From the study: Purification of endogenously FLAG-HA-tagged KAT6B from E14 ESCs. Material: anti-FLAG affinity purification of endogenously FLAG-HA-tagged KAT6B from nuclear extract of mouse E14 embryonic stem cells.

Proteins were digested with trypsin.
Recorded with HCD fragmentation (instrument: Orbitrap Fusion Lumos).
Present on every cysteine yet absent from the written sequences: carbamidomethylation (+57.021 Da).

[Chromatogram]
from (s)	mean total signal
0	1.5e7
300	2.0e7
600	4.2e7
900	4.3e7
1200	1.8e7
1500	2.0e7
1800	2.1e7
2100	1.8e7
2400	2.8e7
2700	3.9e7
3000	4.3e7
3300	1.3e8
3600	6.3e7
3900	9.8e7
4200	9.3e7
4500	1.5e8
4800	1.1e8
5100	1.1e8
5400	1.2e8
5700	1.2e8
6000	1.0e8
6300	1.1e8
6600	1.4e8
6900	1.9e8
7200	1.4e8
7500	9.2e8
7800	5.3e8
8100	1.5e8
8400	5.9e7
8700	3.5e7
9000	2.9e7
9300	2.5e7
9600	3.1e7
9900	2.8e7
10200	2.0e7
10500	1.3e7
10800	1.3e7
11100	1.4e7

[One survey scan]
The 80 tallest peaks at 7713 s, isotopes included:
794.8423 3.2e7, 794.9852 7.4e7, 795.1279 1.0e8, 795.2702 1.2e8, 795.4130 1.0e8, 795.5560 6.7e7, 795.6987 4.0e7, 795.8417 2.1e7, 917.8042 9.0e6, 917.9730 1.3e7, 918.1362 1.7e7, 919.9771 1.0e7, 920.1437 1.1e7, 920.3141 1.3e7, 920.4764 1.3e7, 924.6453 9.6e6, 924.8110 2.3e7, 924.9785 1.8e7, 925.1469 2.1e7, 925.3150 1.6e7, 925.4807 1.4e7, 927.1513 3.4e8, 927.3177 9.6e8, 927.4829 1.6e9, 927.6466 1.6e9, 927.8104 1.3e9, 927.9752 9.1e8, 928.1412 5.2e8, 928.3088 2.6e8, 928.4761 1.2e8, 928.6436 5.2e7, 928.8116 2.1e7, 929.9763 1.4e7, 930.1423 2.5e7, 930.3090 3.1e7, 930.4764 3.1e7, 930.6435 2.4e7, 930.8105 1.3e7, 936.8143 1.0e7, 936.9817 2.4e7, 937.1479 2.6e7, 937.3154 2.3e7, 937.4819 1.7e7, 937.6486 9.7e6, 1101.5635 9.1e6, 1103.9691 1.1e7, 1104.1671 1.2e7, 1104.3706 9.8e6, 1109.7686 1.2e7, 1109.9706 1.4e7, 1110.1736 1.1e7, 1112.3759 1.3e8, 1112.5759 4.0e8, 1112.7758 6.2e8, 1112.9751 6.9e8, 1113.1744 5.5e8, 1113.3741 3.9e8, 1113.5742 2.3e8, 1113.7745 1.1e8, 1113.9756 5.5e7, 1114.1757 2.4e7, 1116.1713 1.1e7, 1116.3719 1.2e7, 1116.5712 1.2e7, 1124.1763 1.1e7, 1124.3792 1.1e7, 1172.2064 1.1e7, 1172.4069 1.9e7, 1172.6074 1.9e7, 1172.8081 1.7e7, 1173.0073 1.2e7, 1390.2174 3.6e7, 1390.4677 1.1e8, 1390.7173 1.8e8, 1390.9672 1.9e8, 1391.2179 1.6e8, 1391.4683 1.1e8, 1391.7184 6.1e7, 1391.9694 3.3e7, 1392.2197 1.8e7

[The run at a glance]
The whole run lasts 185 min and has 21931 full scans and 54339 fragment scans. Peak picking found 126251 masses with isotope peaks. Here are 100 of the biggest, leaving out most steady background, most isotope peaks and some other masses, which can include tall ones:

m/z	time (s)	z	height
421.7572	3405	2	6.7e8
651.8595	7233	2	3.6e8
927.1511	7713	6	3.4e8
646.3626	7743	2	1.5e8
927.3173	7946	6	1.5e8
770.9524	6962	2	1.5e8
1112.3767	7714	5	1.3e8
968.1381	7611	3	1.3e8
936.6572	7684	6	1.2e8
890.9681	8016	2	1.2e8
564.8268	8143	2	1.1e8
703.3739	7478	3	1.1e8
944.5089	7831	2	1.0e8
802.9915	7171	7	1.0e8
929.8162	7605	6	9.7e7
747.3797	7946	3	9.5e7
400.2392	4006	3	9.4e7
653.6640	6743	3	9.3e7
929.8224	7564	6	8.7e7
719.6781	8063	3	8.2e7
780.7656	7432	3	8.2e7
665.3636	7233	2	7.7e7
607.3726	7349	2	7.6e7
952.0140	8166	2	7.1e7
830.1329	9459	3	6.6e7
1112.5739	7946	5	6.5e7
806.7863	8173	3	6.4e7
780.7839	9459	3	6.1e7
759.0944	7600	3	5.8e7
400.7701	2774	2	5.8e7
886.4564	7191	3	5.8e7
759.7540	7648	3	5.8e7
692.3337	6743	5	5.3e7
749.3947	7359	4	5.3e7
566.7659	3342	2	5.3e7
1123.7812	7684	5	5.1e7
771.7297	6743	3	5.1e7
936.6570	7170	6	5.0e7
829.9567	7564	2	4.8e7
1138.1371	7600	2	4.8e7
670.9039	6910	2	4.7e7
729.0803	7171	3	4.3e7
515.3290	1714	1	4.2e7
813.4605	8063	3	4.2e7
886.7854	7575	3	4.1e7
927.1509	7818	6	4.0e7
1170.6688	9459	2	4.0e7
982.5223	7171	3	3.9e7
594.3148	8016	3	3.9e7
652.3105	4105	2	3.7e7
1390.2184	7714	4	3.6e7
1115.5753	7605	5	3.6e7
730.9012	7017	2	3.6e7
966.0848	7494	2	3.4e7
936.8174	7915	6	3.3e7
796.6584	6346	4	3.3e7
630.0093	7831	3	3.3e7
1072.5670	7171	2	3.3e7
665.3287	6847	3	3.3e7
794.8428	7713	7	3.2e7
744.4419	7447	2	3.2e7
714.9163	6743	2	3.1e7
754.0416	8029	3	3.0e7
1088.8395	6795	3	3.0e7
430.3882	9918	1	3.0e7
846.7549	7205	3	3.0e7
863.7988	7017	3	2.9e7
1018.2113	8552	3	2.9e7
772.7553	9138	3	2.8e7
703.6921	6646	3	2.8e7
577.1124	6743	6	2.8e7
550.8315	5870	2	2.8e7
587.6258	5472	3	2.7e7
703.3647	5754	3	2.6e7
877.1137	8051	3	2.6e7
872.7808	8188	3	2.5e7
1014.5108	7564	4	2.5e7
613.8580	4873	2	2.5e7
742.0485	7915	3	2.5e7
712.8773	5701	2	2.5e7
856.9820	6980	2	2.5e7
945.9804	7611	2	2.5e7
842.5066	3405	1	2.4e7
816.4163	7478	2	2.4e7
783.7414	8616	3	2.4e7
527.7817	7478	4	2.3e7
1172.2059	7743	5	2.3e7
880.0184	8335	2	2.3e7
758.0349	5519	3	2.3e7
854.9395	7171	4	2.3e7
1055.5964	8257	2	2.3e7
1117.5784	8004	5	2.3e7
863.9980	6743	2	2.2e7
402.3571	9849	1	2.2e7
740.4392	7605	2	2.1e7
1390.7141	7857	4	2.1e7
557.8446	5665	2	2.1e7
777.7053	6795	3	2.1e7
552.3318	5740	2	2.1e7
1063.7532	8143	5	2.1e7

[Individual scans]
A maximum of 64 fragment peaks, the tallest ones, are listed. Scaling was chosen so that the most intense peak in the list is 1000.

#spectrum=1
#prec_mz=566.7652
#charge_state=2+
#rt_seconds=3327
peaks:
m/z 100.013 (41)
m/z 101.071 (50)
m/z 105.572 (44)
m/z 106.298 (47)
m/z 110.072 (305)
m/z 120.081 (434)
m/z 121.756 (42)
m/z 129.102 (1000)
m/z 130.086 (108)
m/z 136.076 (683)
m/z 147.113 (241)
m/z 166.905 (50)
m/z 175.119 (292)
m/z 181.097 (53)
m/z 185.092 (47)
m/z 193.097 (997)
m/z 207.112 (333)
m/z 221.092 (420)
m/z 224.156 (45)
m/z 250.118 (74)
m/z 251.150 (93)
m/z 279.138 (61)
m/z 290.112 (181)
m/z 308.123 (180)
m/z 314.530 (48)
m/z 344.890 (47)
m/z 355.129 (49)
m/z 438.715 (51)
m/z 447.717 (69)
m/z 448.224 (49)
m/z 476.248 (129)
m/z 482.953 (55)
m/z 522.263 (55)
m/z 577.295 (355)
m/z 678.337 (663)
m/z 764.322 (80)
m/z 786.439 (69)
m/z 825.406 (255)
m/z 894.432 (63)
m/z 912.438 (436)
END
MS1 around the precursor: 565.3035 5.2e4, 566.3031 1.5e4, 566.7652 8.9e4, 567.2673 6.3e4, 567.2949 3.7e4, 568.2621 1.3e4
Fragment ions: 120.081 imm. F, 136.076 imm. Y, 175.119 y1, 193.097 a2, 221.092 b2, 290.112 b3-H2O, 308.123 b3, 447.717 y8-H2O 2+, 476.248 y4, 577.295 y5, 678.337 y6, 825.406 y7, 894.432 y8-H2O, 912.438 y8
Candidates, best first:
1. GYSFTTTAER - 0.99

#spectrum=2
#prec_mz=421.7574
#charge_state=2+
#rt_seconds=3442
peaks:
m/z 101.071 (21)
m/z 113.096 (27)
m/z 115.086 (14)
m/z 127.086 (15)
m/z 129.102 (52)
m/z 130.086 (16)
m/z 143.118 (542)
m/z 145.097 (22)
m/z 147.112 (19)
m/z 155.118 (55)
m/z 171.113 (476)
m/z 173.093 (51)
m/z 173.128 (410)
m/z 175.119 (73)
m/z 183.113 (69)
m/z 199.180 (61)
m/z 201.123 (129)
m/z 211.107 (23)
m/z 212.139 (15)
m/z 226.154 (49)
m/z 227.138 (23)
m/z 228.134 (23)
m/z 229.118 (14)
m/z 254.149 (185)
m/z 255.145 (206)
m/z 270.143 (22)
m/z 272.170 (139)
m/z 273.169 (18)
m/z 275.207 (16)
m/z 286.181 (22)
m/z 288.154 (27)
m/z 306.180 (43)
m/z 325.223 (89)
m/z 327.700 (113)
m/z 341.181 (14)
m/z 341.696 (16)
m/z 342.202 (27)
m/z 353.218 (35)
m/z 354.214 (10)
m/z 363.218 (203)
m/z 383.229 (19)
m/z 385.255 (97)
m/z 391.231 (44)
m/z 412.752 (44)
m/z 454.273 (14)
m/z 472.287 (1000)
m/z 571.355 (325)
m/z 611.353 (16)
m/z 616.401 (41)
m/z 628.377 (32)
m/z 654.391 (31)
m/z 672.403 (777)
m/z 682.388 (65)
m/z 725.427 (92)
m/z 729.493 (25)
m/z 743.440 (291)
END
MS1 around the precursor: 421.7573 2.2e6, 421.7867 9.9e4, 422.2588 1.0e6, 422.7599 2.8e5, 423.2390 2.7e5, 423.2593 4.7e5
Fragment ions: 143.118 a2, 145.097 internal-AT-CO, 171.113 b2, 173.093 internal-AT, 173.128 internal-TV-CO, 175.119 y1, 183.113 internal-TV-H2O, 201.123 internal-TV, 228.134 y4-NH3 2+, 254.149 b3-H2O, 255.145 y2-NH3, 270.143 internal-TVS-H2O, 272.170 y2, 286.181 y5 2+, 288.154 internal-TVS, 327.700 y6-H2O 2+, 353.218 b4-H2O, 363.218 y7-H2O 2+, 385.255 y3, 412.752 p-H2O 2+, 454.273 y4-H2O, 472.287 y4, 654.391 y6-H2O, 672.403 y6, 725.427 y7-H2O, 743.440 y7
Candidates, best first:
1. VATVSLPR - 0.99

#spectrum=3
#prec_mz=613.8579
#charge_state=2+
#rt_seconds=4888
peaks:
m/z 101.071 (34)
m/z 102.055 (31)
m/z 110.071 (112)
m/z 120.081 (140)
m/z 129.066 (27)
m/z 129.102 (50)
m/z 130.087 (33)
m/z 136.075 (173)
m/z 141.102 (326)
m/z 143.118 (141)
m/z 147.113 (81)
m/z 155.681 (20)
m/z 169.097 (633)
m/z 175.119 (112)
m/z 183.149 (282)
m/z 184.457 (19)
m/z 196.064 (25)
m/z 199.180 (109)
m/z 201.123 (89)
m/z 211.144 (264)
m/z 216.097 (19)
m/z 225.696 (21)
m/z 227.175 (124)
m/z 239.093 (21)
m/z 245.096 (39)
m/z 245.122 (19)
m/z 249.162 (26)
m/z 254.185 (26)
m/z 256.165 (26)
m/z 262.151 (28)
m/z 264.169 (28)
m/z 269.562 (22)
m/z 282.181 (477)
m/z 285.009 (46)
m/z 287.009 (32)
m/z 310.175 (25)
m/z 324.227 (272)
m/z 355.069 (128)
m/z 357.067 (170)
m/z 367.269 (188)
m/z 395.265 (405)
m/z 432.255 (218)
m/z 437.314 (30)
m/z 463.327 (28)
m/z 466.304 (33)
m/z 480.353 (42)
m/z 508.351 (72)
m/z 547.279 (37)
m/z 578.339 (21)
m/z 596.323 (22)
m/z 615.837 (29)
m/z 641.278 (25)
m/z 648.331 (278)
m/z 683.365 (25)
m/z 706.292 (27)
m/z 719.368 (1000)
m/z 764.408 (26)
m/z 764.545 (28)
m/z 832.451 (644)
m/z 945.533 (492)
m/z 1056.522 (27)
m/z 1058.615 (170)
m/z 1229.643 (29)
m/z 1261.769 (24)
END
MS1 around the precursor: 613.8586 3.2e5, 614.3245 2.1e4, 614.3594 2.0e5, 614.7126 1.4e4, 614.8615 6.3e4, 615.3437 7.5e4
Fragment ions: 141.102 a2, 169.097 b2, 175.119 y1, 183.149 internal-PI-CO, 199.180 internal-IL-CO, 211.144 internal-PI, 227.175 internal-IL, 245.122 y2-NH3, 254.185 a3, 262.151 y2, 264.169 b3-H2O, 282.181 b3, 324.227 internal-PIL, 367.269 a4, 395.265 b4, 432.255 y4, 437.314 internal-PILI, 480.353 a5, 508.351 b5, 547.279 y5, 578.339 y11 2+, 648.331 y6, 719.368 y7, 832.451 y8, 945.533 y9, 1058.615 y10
Candidates, best first:
1. APILIATDVASR - 0.99

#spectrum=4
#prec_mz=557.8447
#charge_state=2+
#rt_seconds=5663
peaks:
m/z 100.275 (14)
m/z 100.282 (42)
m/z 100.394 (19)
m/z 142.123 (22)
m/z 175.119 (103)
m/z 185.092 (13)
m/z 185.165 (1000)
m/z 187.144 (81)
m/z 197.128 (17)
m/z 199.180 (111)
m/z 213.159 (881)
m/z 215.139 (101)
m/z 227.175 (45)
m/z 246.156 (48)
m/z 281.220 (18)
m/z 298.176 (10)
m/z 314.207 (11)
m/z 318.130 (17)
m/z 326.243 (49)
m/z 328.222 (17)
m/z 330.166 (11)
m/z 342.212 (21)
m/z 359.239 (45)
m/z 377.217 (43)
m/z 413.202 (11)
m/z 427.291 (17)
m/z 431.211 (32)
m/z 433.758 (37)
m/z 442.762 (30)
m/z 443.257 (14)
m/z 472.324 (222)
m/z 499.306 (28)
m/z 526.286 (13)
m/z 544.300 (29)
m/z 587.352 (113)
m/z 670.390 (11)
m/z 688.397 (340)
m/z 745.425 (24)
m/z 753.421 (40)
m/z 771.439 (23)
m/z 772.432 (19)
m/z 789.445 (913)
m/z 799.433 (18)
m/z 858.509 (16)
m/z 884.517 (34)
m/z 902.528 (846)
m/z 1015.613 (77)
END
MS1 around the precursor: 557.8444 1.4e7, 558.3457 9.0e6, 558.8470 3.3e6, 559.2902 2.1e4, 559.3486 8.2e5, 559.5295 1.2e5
Fragment ions: 175.119 y1, 185.165 a2, 187.144 internal-IT-CO, 197.128 internal-IT-H2O, 199.180 internal-LI-CO, 213.159 b2, 215.139 internal-IT, 227.175 internal-LI, 246.156 y2, 318.130 internal-TTD, 326.243 b3, 328.222 internal-LIT, 330.166 internal-TDL, 342.212 y3-NH3, 359.239 y3, 427.291 b4, 431.211 internal-ITTD, 442.762 y8-H2O 2+, 443.257 y8-NH3 2+, 472.324 y4, 499.306 y9-H2O 2+, 587.352 y5, 670.390 y6-H2O, 688.397 y6, 771.439 y7-H2O, 789.445 y7, 884.517 y8-H2O, 902.528 y8, 1015.613 y9
Candidates, best first:
1. VLITTDLLAR - 0.99

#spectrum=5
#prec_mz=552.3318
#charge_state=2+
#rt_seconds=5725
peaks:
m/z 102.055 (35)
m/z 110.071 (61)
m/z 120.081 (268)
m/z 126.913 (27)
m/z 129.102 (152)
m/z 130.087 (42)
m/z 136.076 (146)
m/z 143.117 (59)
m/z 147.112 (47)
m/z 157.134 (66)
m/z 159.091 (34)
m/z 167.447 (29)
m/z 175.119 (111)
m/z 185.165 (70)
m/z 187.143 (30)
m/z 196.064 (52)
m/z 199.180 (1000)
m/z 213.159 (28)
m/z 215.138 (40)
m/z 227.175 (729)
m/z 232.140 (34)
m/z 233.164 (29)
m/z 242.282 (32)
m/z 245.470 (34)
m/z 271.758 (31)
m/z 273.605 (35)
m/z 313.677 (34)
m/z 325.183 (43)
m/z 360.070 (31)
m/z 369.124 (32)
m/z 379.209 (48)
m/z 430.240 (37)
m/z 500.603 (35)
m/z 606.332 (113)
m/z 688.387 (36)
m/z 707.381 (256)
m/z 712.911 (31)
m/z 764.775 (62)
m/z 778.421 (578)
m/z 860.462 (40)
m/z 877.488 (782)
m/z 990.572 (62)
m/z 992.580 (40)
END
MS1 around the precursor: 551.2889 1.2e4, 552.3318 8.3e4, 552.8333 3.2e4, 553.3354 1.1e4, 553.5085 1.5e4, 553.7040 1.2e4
Fragment ions: 120.081 imm. F, 175.119 y1, 185.165 internal-LV-CO, 199.180 a2, 213.159 internal-LV, 227.175 b2, 232.140 y2, 379.209 y3, 430.240 y8-H2O 2+, 606.332 y5, 707.381 y6, 778.421 y7, 860.462 y8-NH3, 877.488 y8, 990.572 y9
Candidates, best first:
1. ILVATNLFGR - 0.99

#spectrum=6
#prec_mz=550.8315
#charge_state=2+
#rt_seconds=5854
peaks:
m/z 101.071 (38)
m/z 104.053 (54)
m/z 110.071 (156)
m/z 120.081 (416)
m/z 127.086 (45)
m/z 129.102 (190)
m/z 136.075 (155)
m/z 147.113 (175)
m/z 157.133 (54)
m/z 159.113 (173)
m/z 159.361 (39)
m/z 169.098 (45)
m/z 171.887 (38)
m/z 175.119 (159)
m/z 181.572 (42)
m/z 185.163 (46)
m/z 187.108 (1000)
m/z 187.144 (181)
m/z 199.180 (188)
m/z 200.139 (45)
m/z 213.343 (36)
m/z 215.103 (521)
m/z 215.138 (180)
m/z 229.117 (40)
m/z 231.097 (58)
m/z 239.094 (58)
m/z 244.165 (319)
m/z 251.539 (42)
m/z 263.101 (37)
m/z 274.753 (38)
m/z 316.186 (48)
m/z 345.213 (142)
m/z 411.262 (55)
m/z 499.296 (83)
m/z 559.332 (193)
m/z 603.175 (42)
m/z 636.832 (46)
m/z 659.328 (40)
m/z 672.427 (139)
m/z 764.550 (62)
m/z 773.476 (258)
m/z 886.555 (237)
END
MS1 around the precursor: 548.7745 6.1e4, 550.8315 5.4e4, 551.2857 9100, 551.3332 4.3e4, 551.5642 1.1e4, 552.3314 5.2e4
Fragment ions: 129.102 y1-H2O, 147.113 y1, 187.108 a2, 187.144 internal-LT-CO, 215.103 b2, 215.138 internal-LT, 244.165 y2, 316.186 internal-TIT, 345.213 y3, 672.427 y6, 773.476 y7, 886.555 y8
Candidates, best first:
1. DVLTITLTPK - 0.99

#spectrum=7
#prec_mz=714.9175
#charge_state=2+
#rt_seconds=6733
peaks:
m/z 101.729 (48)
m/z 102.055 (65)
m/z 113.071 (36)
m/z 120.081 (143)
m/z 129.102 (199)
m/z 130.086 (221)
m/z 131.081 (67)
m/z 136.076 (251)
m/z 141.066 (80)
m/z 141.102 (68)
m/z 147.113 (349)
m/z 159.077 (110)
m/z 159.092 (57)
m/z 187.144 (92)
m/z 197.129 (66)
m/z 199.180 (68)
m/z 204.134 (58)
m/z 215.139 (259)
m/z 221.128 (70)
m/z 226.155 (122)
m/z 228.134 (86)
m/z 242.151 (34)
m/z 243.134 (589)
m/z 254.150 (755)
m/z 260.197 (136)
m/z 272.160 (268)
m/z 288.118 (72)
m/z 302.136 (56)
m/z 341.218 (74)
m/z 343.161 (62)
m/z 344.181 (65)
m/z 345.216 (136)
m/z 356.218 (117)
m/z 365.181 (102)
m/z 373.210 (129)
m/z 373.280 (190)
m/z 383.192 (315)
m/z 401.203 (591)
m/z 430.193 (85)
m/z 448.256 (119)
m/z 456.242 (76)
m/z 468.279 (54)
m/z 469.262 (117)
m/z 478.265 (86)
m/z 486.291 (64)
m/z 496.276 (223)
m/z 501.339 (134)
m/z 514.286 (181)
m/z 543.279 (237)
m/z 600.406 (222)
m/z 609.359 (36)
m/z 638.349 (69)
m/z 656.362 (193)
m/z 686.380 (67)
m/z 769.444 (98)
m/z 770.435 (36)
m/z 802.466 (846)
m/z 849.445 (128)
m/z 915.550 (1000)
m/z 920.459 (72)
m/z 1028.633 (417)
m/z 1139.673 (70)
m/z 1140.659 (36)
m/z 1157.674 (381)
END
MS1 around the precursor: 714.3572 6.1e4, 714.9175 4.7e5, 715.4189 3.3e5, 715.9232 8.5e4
Fragment ions: 102.055 imm. E, 129.102 y1-H2O, 130.086 y1-NH3, 131.081 a2, 141.066 b2-H2O, 147.113 y1, 159.077 b2, 187.144 internal-TI-CO, 197.129 internal-TI-H2O, 215.139 internal-TI, 228.134 internal-VQ, 242.151 internal-QL, 243.134 internal-IE, 254.150 b3-H2O, 260.197 y2, 272.160 b3, 302.136 internal-SDV, 341.218 internal-VQL, 343.161 internal-DVQ, 344.181 internal-TIE, 356.218 internal-IEI, 373.210 a4, 373.280 y3, 383.192 b4-H2O, 401.203 b4, 430.193 internal-SDVQ, 456.242 internal-DVQL, 486.291 a5, 496.276 b5-H2O, 501.339 y4, 514.286 b5, 600.406 y5, 609.359 b6-H2O, 802.466 y7, 915.550 y8, 1028.633 y9, 1139.673 y10-H2O, 1140.659 y10-NH3, 1157.674 y10
Candidates, best first:
1. GTIEILSDVQLIK - 0.99

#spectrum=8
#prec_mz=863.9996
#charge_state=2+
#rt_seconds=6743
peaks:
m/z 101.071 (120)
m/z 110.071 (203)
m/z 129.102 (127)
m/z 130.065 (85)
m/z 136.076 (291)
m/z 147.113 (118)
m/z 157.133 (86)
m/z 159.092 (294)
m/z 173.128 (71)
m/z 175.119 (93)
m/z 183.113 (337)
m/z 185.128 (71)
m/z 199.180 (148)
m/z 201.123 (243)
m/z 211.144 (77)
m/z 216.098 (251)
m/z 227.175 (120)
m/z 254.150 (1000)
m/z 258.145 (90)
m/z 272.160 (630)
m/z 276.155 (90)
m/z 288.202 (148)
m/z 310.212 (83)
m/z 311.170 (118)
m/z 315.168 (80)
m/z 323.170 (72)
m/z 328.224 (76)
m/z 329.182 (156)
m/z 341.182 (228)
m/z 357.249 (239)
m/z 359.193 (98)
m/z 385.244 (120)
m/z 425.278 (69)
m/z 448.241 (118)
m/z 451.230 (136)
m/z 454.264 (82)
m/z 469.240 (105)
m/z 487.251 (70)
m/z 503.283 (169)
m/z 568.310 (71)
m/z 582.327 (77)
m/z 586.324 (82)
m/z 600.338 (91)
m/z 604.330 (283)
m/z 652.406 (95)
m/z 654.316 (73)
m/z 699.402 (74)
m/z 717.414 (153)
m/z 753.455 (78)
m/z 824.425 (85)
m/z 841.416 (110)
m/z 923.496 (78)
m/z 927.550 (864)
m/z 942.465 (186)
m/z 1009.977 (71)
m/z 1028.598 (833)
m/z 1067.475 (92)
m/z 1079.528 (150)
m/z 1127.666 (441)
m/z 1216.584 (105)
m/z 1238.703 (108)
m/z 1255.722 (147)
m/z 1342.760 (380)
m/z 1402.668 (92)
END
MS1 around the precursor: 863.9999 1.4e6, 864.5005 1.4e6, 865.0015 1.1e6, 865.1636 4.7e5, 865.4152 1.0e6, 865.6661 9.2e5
Fragment ions: 101.071 imm. Q, 129.102 y1-H2O, 147.113 y1, 157.133 internal-AL-CO, 173.128 a2, 183.113 b2-H2O, 185.128 internal-AL, 199.180 internal-LL-CO, 201.123 b2, 211.144 internal-PL, 216.098 internal-SQ, 227.175 internal-LL, 254.150 b3-H2O, 258.145 y2-H2O, 272.160 b3, 276.155 y2, 310.212 internal-LLT-H2O, 311.170 internal-LSQ-H2O, 315.168 internal-SQV, 328.224 internal-LLT, 329.182 internal-LSQ, 357.249 a4, 359.193 internal-SALS, 385.244 b4, 425.278 internal-TPLL, 454.264 b5-H2O, 503.283 y4, 582.327 b6-H2O, 586.324 y5-H2O, 600.338 b6, 604.330 y5, 652.406 internal-PLLTNI, 699.402 b7, 717.414 y6, 927.550 y8, 1028.598 y9, 1127.666 y10, 1238.703 y11-NH3, 1255.722 y11, 1342.760 y12
Candidates, best first:
1. LSALSQVTPLLTNIEK - 0.99

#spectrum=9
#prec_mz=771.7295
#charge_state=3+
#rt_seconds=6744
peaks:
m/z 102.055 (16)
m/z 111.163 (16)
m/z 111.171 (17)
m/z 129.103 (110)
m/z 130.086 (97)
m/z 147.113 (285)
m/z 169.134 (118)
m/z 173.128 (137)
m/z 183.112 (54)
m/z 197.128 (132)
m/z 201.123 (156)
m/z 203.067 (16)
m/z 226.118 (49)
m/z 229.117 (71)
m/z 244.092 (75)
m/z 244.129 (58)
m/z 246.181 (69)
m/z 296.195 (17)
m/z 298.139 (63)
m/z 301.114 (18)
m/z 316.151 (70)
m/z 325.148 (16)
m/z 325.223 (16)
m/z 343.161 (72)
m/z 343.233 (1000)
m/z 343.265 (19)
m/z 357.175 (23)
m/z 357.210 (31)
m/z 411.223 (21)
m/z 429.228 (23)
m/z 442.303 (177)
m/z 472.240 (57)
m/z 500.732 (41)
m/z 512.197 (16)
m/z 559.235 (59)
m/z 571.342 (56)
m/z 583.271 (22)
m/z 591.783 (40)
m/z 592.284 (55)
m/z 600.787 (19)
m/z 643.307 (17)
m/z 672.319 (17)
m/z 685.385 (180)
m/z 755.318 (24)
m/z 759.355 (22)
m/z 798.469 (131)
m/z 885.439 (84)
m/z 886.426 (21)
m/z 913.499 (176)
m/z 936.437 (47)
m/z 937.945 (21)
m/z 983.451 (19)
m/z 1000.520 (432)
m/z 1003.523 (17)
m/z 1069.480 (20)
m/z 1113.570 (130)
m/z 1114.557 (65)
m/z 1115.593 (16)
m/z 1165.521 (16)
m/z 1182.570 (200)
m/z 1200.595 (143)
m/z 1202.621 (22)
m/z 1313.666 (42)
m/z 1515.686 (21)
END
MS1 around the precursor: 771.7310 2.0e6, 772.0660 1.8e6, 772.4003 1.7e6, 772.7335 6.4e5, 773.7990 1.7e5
Fragment ions: 102.055 imm. E, 129.103 y1-H2O, 130.086 y1-NH3, 147.113 y1, 169.134 internal-VP-CO, 173.128 internal-LS-CO, 183.112 internal-LS-H2O, 197.128 internal-VP, 201.123 internal-LS, 203.067 internal-SD, 226.118 b2-H2O, 229.117 internal-LD, 244.092 internal-NE, 244.129 b2, 246.181 y2, 296.195 internal-VPV, 298.139 internal-DLS-H2O, 301.114 internal-GNE, 316.151 internal-DLS, 325.223 y3-H2O, 343.161 internal-DLN, 343.233 y3, 357.175 internal-NEL, 357.210 b3, 442.303 y4, 472.240 b4, 500.732 b9 2+, 571.342 y5, 591.783 b11-H2O 2+, 592.284 b11-NH3 2+, 600.787 b11 2+, 643.307 b6, 685.385 y6, 755.318 b7-NH3, 798.469 y7, 885.439 b8, 913.499 y8, 936.437 b17 2+, 1000.520 y9, 1182.570 b11-H2O, 1313.666 b12
Candidates, best first:
1. DKLDGNELDLSLSDLNEVPVK - 0.99

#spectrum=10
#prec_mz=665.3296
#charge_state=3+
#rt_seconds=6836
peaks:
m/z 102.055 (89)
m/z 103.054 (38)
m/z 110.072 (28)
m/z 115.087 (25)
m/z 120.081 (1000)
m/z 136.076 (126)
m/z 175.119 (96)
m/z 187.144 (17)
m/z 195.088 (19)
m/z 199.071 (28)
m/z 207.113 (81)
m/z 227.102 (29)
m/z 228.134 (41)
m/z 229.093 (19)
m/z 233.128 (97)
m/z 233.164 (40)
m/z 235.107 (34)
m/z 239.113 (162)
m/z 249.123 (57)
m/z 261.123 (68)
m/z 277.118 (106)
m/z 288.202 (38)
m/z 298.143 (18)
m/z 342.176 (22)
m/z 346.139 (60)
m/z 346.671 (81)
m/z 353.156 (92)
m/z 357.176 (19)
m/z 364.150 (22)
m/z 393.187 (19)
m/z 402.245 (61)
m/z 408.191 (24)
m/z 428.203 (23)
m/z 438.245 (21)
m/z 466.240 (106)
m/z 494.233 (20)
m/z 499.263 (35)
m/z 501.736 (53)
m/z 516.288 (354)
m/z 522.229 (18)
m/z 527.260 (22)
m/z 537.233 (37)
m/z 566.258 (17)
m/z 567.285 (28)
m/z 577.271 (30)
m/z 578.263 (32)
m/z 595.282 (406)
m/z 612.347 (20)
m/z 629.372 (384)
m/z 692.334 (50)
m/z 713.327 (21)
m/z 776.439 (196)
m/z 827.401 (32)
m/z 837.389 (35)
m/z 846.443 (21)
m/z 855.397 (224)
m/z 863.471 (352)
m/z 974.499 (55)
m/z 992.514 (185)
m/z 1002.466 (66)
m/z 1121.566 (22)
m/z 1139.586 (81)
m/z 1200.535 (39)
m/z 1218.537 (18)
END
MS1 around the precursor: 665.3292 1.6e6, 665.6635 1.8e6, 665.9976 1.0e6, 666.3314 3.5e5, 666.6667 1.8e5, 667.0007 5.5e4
Fragment ions: 102.055 imm. E, 110.072 imm. H, 120.081 imm. F, 136.076 imm. Y, 175.119 y1, 207.113 internal-SF-CO, 227.102 internal-EP, 228.134 internal-NL, 229.093 internal-NN, 233.128 internal-PY-CO, 235.107 internal-SF, 239.113 b2, 249.123 internal-FE-CO, 261.123 internal-PY, 277.118 internal-FE, 288.202 y2, 298.143 b5 2+, 342.176 internal-INN, 346.139 internal-FES-H2O, 346.671 b6 2+, 353.156 b3, 357.176 internal-NLE, 364.150 internal-FES, 402.245 y3, 408.191 internal-PYF, 428.203 b7 2+, 438.245 a4, 466.240 b4, 494.233 internal-HNLE, 499.263 y4-NH3, 501.736 b8 2+, 516.288 y4, 537.233 internal-EPYF, 566.258 b9 2+, 567.285 a5, 577.271 b5-H2O, 595.282 b5, 612.347 y5-NH3, 629.372 y5, 692.334 b6, 776.439 y6, 827.401 a7, 837.389 b7-H2O, 846.443 y7-NH3, 855.397 b7, 863.471 y7, 974.499 y8-H2O, 992.514 y8, 1002.466 b8, 1121.566 y9-H2O, 1139.586 y9, 1200.535 b10-H2O, 1218.537 b10
Candidates, best first:
1. THNLEPYFESFINNLR - 0.99

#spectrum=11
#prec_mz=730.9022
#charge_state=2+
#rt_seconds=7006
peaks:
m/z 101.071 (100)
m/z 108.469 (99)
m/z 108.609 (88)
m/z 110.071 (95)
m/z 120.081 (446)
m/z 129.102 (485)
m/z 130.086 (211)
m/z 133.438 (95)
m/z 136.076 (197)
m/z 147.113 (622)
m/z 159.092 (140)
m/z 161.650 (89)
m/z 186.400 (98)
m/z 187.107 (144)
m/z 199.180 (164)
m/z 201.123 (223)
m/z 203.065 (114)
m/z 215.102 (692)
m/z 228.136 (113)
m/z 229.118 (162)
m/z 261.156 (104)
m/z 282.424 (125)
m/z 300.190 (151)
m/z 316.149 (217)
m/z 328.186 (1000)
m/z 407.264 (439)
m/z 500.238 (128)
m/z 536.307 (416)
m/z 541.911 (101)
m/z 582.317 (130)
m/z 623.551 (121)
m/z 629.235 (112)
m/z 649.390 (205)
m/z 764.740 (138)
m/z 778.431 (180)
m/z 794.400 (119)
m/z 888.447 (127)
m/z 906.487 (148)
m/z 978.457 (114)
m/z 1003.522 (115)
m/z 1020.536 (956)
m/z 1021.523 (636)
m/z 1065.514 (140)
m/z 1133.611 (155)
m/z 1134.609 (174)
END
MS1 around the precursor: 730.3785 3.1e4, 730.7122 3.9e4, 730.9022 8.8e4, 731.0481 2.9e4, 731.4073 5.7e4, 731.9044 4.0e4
Fragment ions: 101.071 imm. Q, 120.081 imm. F, 129.102 y1-H2O, 130.086 y1-NH3, 147.113 y1, 187.107 a2, 201.123 internal-DL-CO, 215.102 b2, 228.136 internal-LN, 229.118 internal-DL, 300.190 a3, 328.186 b3, 407.264 y3, 536.307 y4, 649.390 y5, 778.431 y6, 794.400 b7-H2O, 906.487 y7, 1020.536 y8, 1133.611 y9, 1134.609 y9 iso1
Candidates, best first:
1. VDLLNQEIEFLK - 0.99

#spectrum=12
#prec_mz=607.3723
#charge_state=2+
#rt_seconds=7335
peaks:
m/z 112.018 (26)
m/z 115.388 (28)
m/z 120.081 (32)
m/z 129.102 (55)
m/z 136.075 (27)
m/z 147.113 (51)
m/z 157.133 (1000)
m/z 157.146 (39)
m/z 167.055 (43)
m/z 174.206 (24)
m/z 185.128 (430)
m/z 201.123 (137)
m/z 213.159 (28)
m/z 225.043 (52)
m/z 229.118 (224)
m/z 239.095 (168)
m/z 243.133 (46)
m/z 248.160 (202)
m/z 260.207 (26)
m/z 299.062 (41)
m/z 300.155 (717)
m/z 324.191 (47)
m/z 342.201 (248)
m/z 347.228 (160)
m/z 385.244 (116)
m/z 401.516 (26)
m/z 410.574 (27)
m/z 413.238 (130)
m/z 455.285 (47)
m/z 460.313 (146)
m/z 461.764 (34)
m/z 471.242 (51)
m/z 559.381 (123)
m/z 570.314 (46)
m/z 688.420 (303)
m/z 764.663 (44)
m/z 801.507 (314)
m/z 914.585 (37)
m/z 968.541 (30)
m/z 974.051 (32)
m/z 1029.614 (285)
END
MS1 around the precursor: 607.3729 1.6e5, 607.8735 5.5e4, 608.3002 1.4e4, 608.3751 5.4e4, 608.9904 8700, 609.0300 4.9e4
Fragment ions: 129.102 y1-H2O, 147.113 y1, 157.133 a2, 185.128 b2, 201.123 internal-VT, 213.159 internal-VL, 229.118 internal-LD, 243.133 internal-IE, 248.160 y2, 300.155 b3, 342.201 internal-LDL, 347.228 y3, 385.244 a4, 413.238 b4, 455.285 internal-LDLI, 460.313 y4, 471.242 internal-DLIE, 559.381 y5, 688.420 y6, 801.507 y7, 914.585 y8, 1029.614 y9
Candidates, best first:
1. ALDLIEVLVTK - 0.99

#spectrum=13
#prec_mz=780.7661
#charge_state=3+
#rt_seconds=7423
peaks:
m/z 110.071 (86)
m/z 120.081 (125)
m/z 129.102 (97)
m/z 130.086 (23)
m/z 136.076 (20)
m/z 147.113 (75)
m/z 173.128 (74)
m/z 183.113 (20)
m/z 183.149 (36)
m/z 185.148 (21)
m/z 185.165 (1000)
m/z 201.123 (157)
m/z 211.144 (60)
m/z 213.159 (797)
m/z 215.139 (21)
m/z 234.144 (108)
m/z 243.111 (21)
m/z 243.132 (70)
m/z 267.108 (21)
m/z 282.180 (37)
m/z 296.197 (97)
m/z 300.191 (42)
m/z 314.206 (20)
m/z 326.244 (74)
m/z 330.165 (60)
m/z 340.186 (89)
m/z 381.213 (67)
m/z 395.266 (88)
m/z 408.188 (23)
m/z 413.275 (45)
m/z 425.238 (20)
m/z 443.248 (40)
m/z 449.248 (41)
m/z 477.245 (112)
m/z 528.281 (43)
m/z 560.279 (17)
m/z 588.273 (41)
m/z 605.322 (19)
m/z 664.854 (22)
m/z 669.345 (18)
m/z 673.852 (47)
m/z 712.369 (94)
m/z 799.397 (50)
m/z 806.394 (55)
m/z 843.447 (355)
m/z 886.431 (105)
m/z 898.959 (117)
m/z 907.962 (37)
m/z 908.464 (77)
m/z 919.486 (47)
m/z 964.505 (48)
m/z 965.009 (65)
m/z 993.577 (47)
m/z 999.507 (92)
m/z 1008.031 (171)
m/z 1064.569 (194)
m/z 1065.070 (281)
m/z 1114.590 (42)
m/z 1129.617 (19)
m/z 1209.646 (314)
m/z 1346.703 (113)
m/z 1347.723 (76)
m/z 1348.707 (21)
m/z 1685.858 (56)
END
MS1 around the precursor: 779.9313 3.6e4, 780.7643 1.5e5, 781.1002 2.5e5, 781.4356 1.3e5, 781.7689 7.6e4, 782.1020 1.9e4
Fragment ions: 110.071 imm. H, 120.081 imm. F, 129.102 y1-H2O, 130.086 y1-NH3, 147.113 y1, 173.128 internal-LS-CO, 183.113 internal-LS-H2O, 183.149 internal-PL-CO, 185.165 a2, 201.123 internal-LS, 211.144 internal-PL, 213.159 b2, 215.139 internal-LE-CO, 234.144 y2, 243.132 internal-LE, 267.108 internal-EH, 282.180 internal-VLS-H2O, 296.197 internal-LSL-H2O, 300.191 internal-VLS, 314.206 internal-LSL, 326.244 b3, 330.165 internal-SLE, 340.186 internal-LEP, 381.213 y3, 395.266 b4-H2O, 413.275 b4, 443.248 internal-LSLE, 477.245 internal-PLEH, 528.281 y4, 605.322 y11 2+, 664.854 y12-H2O 2+, 673.852 y12 2+, 712.369 y6, 799.397 y7, 843.447 y15 2+, 886.431 y8, 898.959 y16-H2O 2+, 907.962 y16 2+, 908.464 y16 2+ iso1, 964.505 y17 2+, 965.009 y17 2+ iso1, 999.507 y9, 1008.031 y18 2+, 1064.569 y19 2+, 1065.070 y19 2+ iso1, 1209.646 y11, 1346.703 y12
Candidates, best first:
1. IVLSLEPLEHPLISSPSFFSK - 0.99

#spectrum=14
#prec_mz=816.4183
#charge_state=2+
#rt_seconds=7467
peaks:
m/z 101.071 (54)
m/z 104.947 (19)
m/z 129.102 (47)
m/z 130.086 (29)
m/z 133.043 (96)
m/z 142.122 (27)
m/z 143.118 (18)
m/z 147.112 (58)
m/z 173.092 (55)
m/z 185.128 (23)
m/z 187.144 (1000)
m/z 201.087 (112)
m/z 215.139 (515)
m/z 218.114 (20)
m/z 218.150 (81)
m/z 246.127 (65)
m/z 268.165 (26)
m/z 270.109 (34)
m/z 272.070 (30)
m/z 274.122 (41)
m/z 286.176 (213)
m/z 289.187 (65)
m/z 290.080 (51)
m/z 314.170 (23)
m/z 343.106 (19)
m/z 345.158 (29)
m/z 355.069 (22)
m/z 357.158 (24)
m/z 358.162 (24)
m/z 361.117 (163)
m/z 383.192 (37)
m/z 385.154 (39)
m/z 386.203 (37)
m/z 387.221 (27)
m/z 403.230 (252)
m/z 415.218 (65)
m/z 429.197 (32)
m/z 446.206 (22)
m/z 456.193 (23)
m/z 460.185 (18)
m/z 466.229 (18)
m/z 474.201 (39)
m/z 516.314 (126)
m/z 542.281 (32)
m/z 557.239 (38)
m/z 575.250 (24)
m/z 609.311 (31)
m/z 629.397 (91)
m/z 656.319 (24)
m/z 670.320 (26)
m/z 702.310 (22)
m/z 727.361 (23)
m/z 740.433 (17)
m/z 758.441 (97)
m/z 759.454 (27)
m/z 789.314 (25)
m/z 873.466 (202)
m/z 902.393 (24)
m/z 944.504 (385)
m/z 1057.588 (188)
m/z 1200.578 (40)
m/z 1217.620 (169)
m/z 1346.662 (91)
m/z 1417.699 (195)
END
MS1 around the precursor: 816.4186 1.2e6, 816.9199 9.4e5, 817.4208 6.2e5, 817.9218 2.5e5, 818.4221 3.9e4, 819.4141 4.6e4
Fragment ions: 129.102 y1-H2O, 130.086 y1-NH3, 133.043 imm. C(cam), 147.112 y1, 173.092 internal-AE-CO, 185.128 internal-IA, 187.144 a2, 201.087 internal-AE, 215.139 b2, 218.150 y2, 246.127 internal-CL-CO, 268.165 b3-H2O, 272.070 internal-EC-H2O, 274.122 internal-CL, 286.176 b3, 289.187 y3, 290.080 internal-EC, 314.170 internal-IAE, 343.106 internal-AEC-H2O, 345.158 internal-CLA, 358.162 internal-DEL, 361.117 internal-AEC, 386.203 y4-NH3, 387.221 a4, 403.230 y4, 415.218 b4, 429.197 internal-LADE, 460.185 internal-CLAD, 474.201 internal-IAEC, 516.314 y5, 557.239 b5-H2O, 575.250 b5, 609.311 y11 2+, 629.397 y6, 670.320 b6-H2O, 740.433 y7-H2O, 758.441 y7, 873.466 y8, 944.504 y9, 1057.588 y10, 1217.620 y11, 1346.662 y12, 1417.699 y13
Candidates, best first:
1. TIAECLADELINAAK - 0.99

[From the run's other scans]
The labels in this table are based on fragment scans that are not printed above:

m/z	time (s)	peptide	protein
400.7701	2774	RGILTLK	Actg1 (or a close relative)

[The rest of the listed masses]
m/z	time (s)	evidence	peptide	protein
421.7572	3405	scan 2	VATVSLPR	Trypsin (P00761) of Sus scrofa, a contaminant
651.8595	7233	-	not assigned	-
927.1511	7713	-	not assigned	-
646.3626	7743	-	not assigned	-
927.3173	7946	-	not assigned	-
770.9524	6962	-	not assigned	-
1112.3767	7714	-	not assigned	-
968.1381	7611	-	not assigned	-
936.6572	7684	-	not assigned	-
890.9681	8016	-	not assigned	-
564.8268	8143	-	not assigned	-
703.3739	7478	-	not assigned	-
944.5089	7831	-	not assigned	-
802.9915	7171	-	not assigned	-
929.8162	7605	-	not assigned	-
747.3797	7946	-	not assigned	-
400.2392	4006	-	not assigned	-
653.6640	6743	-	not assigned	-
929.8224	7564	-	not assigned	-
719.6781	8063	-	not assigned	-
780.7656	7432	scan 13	IVLSLEPLEHPLISSPSFFSK	Rif1
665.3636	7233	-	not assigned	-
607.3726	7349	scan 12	ALDLIEVLVTK	Mybbp1a
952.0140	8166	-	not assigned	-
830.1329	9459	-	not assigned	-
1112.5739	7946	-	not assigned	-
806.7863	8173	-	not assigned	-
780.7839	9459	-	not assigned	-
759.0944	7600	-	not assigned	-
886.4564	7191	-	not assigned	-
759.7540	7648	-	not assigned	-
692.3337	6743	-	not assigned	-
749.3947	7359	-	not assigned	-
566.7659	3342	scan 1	GYSFTTTAER	Actg1 (or a close relative)
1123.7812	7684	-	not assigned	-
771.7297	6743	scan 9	DKLDGNELDLSLSDLNEVPVK	Lrrc59
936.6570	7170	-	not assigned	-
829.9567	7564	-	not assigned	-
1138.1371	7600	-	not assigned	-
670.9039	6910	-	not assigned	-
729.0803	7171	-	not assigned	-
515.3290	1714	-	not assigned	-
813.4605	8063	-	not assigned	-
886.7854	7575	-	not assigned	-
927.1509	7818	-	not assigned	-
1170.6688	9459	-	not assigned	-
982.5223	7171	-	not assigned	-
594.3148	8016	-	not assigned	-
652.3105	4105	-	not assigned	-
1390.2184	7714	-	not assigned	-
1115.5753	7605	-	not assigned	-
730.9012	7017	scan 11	VDLLNQEIEFLK	KRT2 of Homo sapiens (or a close relative), a contaminant
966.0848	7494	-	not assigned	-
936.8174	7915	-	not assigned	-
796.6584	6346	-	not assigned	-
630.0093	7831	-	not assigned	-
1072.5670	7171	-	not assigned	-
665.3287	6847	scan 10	THNLEPYFESFINNLR	KRT1 of Homo sapiens (or a close relative), a contaminant
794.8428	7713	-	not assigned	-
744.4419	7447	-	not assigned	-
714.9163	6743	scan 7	GTIEILSDVQLIK	Rplp0
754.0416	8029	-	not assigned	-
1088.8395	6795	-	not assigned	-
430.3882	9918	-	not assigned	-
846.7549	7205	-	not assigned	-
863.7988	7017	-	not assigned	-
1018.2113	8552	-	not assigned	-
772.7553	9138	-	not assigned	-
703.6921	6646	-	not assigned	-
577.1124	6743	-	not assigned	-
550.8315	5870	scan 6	DVLTITLTPK	Ighg1
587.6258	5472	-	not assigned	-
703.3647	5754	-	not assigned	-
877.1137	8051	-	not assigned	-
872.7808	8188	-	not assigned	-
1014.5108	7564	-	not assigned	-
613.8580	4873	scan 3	APILIATDVASR	Ddx5 (or a close relative)
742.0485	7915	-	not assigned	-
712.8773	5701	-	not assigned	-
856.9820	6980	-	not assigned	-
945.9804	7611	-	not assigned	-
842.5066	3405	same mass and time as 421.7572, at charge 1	VATVSLPR	Trypsin (P00761) of Sus scrofa, a contaminant
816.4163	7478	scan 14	TIAECLADELINAAK	Rps5
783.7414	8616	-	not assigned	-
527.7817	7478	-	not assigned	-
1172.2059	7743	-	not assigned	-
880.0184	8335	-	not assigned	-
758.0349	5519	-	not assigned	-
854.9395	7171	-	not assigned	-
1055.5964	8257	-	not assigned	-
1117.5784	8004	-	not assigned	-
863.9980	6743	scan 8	LSALSQVTPLLTNIEK	L1td1
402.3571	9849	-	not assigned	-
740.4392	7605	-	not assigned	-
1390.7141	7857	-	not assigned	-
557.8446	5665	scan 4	VLITTDLLAR	Eif4a1 (or a close relative)
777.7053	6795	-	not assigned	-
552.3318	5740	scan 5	ILVATNLFGR	Ddx39b (or a close relative)
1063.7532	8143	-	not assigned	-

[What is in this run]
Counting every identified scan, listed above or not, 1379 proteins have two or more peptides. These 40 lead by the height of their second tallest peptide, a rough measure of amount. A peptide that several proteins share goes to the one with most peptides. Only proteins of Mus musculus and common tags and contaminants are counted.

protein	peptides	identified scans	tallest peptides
Actin, cytoplasmic 2 (Actg1, P63260)	31	152	2.5e8 1.2e8 5.8e7
Keratin, type II cytoskeletal 2 epidermal (KRT2, P35908, Homo sapiens), a common contaminant	32	39	4.5e7 3.6e7 4.6e6
Light chain kappa (Igk, A0A125T906)	15	30	2.8e7 2.3e7 1.7e7
Keratin, type II cytoskeletal 1 (KRT1, P04264, Homo sapiens), a common contaminant	48	84	3.3e7 2.0e7 1.8e7
Keratin, type I cytoskeletal 9 (KRT9, P35527, Homo sapiens), a common contaminant	36	64	3.1e7 2.0e7 1.4e7
Telomere-associated protein RIF1 (Rif1, Q6PR54)	62	85	8.2e7 1.7e7 1.0e7
Keratin, type I cytoskeletal 10 (KRT10, P13645, Homo sapiens), a common contaminant	37	60	2.7e7 1.6e7 1.5e7
Elongation factor 1-alpha 1 (Eef1a1, P10126)	23	42	1.7e7 1.5e7 1.5e7
Ig gamma-1 chain C region secreted form (Ighg1, P01868)	12	23	2.8e7 1.5e7 1.1e7
Myb-binding protein 1A (Mybbp1a, Q7TPV4)	78	159	7.6e7 1.2e7 1.1e7
Histone H2AX (H2ax, P27661) (or a close relative)	5	9	1.8e7 1.2e7 7.0e6
Probable ATP-dependent RNA helicase DDX5 (Ddx5, Q61656)	42	67	2.5e7 1.1e7 1.1e7
Histone acetyltransferase KAT6B (Kat6b, Q8BRB7)	53	91	1.7e7 1.0e7 8.0e6
Importin subunit beta-1 (Kpnb1, P70168)	31	54	2.1e7 9.9e6 7.0e6
Heterogeneous nuclear ribonucleoprotein K (Hnrnpk, P61979)	21	36	1.2e7 9.2e6 7.2e6
DNA topoisomerase 2-alpha (Top2a, Q01320)	77	122	1.4e7 8.8e6 8.1e6
Nucleolar RNA helicase 2 (Ddx21, Q9JIK5)	39	57	9.1e6 8.8e6 8.8e6
Spliceosome RNA helicase Ddx39b (Ddx39b, Q9Z1N5)	23	36	2.1e7 8.8e6 8.0e6
Eukaryotic initiation factor 4A-I (Eif4a1, P60843)	21	45	2.1e7 8.6e6 6.6e6
Poly(rC)-binding protein 2 (Pcbp2, Q61990)	10	14	1.9e7 8.6e6 7.5e6
ATP-dependent RNA helicase DDX3X (Ddx3x, Q62167)	33	62	9.5e6 8.1e6 8.0e6
Heat shock protein HSP 90-beta (Hsp90ab1, P11499)	34	45	8.5e6 7.8e6 3.0e6
Tubulin alpha-1A chain (Tuba1a, P68369) (or a close relative)	17	29	1.4e7 6.5e6 6.2e6
Small ribosomal subunit protein eS7 (Rps7, P62082)	8	9	4.1e7 6.4e6 2.6e6
Protein RRP5 homolog (Pdcd11, Q6NS46)	50	55	7.3e6 6.2e6 2.3e6
Polypyrimidine tract-binding protein 1 (Ptbp1, P17225)	21	34	1.0e7 6.1e6 5.3e6
ELAV-like protein 1 (Elavl1, P70372)	14	26	8.7e6 6.0e6 4.7e6
Large ribosomal subunit protein eL6 (Rpl6, P47911)	12	16	7.1e6 5.9e6 4.0e6
Histone H2B type 1-C/E/G (H2bc4, Q6ZWY9) (or a close relative)	7	13	2.2e7 5.6e6 2.1e6
Histone H1.3 (H1-3, P43277)	12	14	6.8e6 5.5e6 3.6e6
Leucine-rich repeat-containing protein 59 (Lrrc59, Q922Q8)	10	13	5.1e7 5.5e6 4.3e6
Eukaryotic initiation factor 4A-III (Eif4a3, Q91VC3)	20	23	1.5e7 5.2e6 4.4e6
Spectrin beta chain, non-erythrocytic 1 (Sptbn1, Q62261)	92	125	1.1e7 4.9e6 3.0e6
Poly(rC)-binding protein 1 (Pcbp1, P60335)	16	26	8.9e6 4.9e6 4.6e6
Small ribosomal subunit protein eS4 (Rps4x, P62702)	12	17	5.8e6 4.5e6 1.1e6
Elongation factor 1-gamma (Eef1g, Q9D8N0)	16	24	6.0e6 4.4e6 3.6e6
Histone H4 (H4c1, P62806)	7	14	8.4e6 4.4e6 2.3e6
Large ribosomal subunit protein uL10 (Rplp0, P14869)	10	13	3.1e7 4.4e6 2.3e6
Exportin-1 (Xpo1, Q6P5F9)	30	37	5.0e6 4.3e6 3.2e6
Importin subunit alpha-1 (Kpna2, P52293)	19	30	1.5e7 4.3e6 2.9e6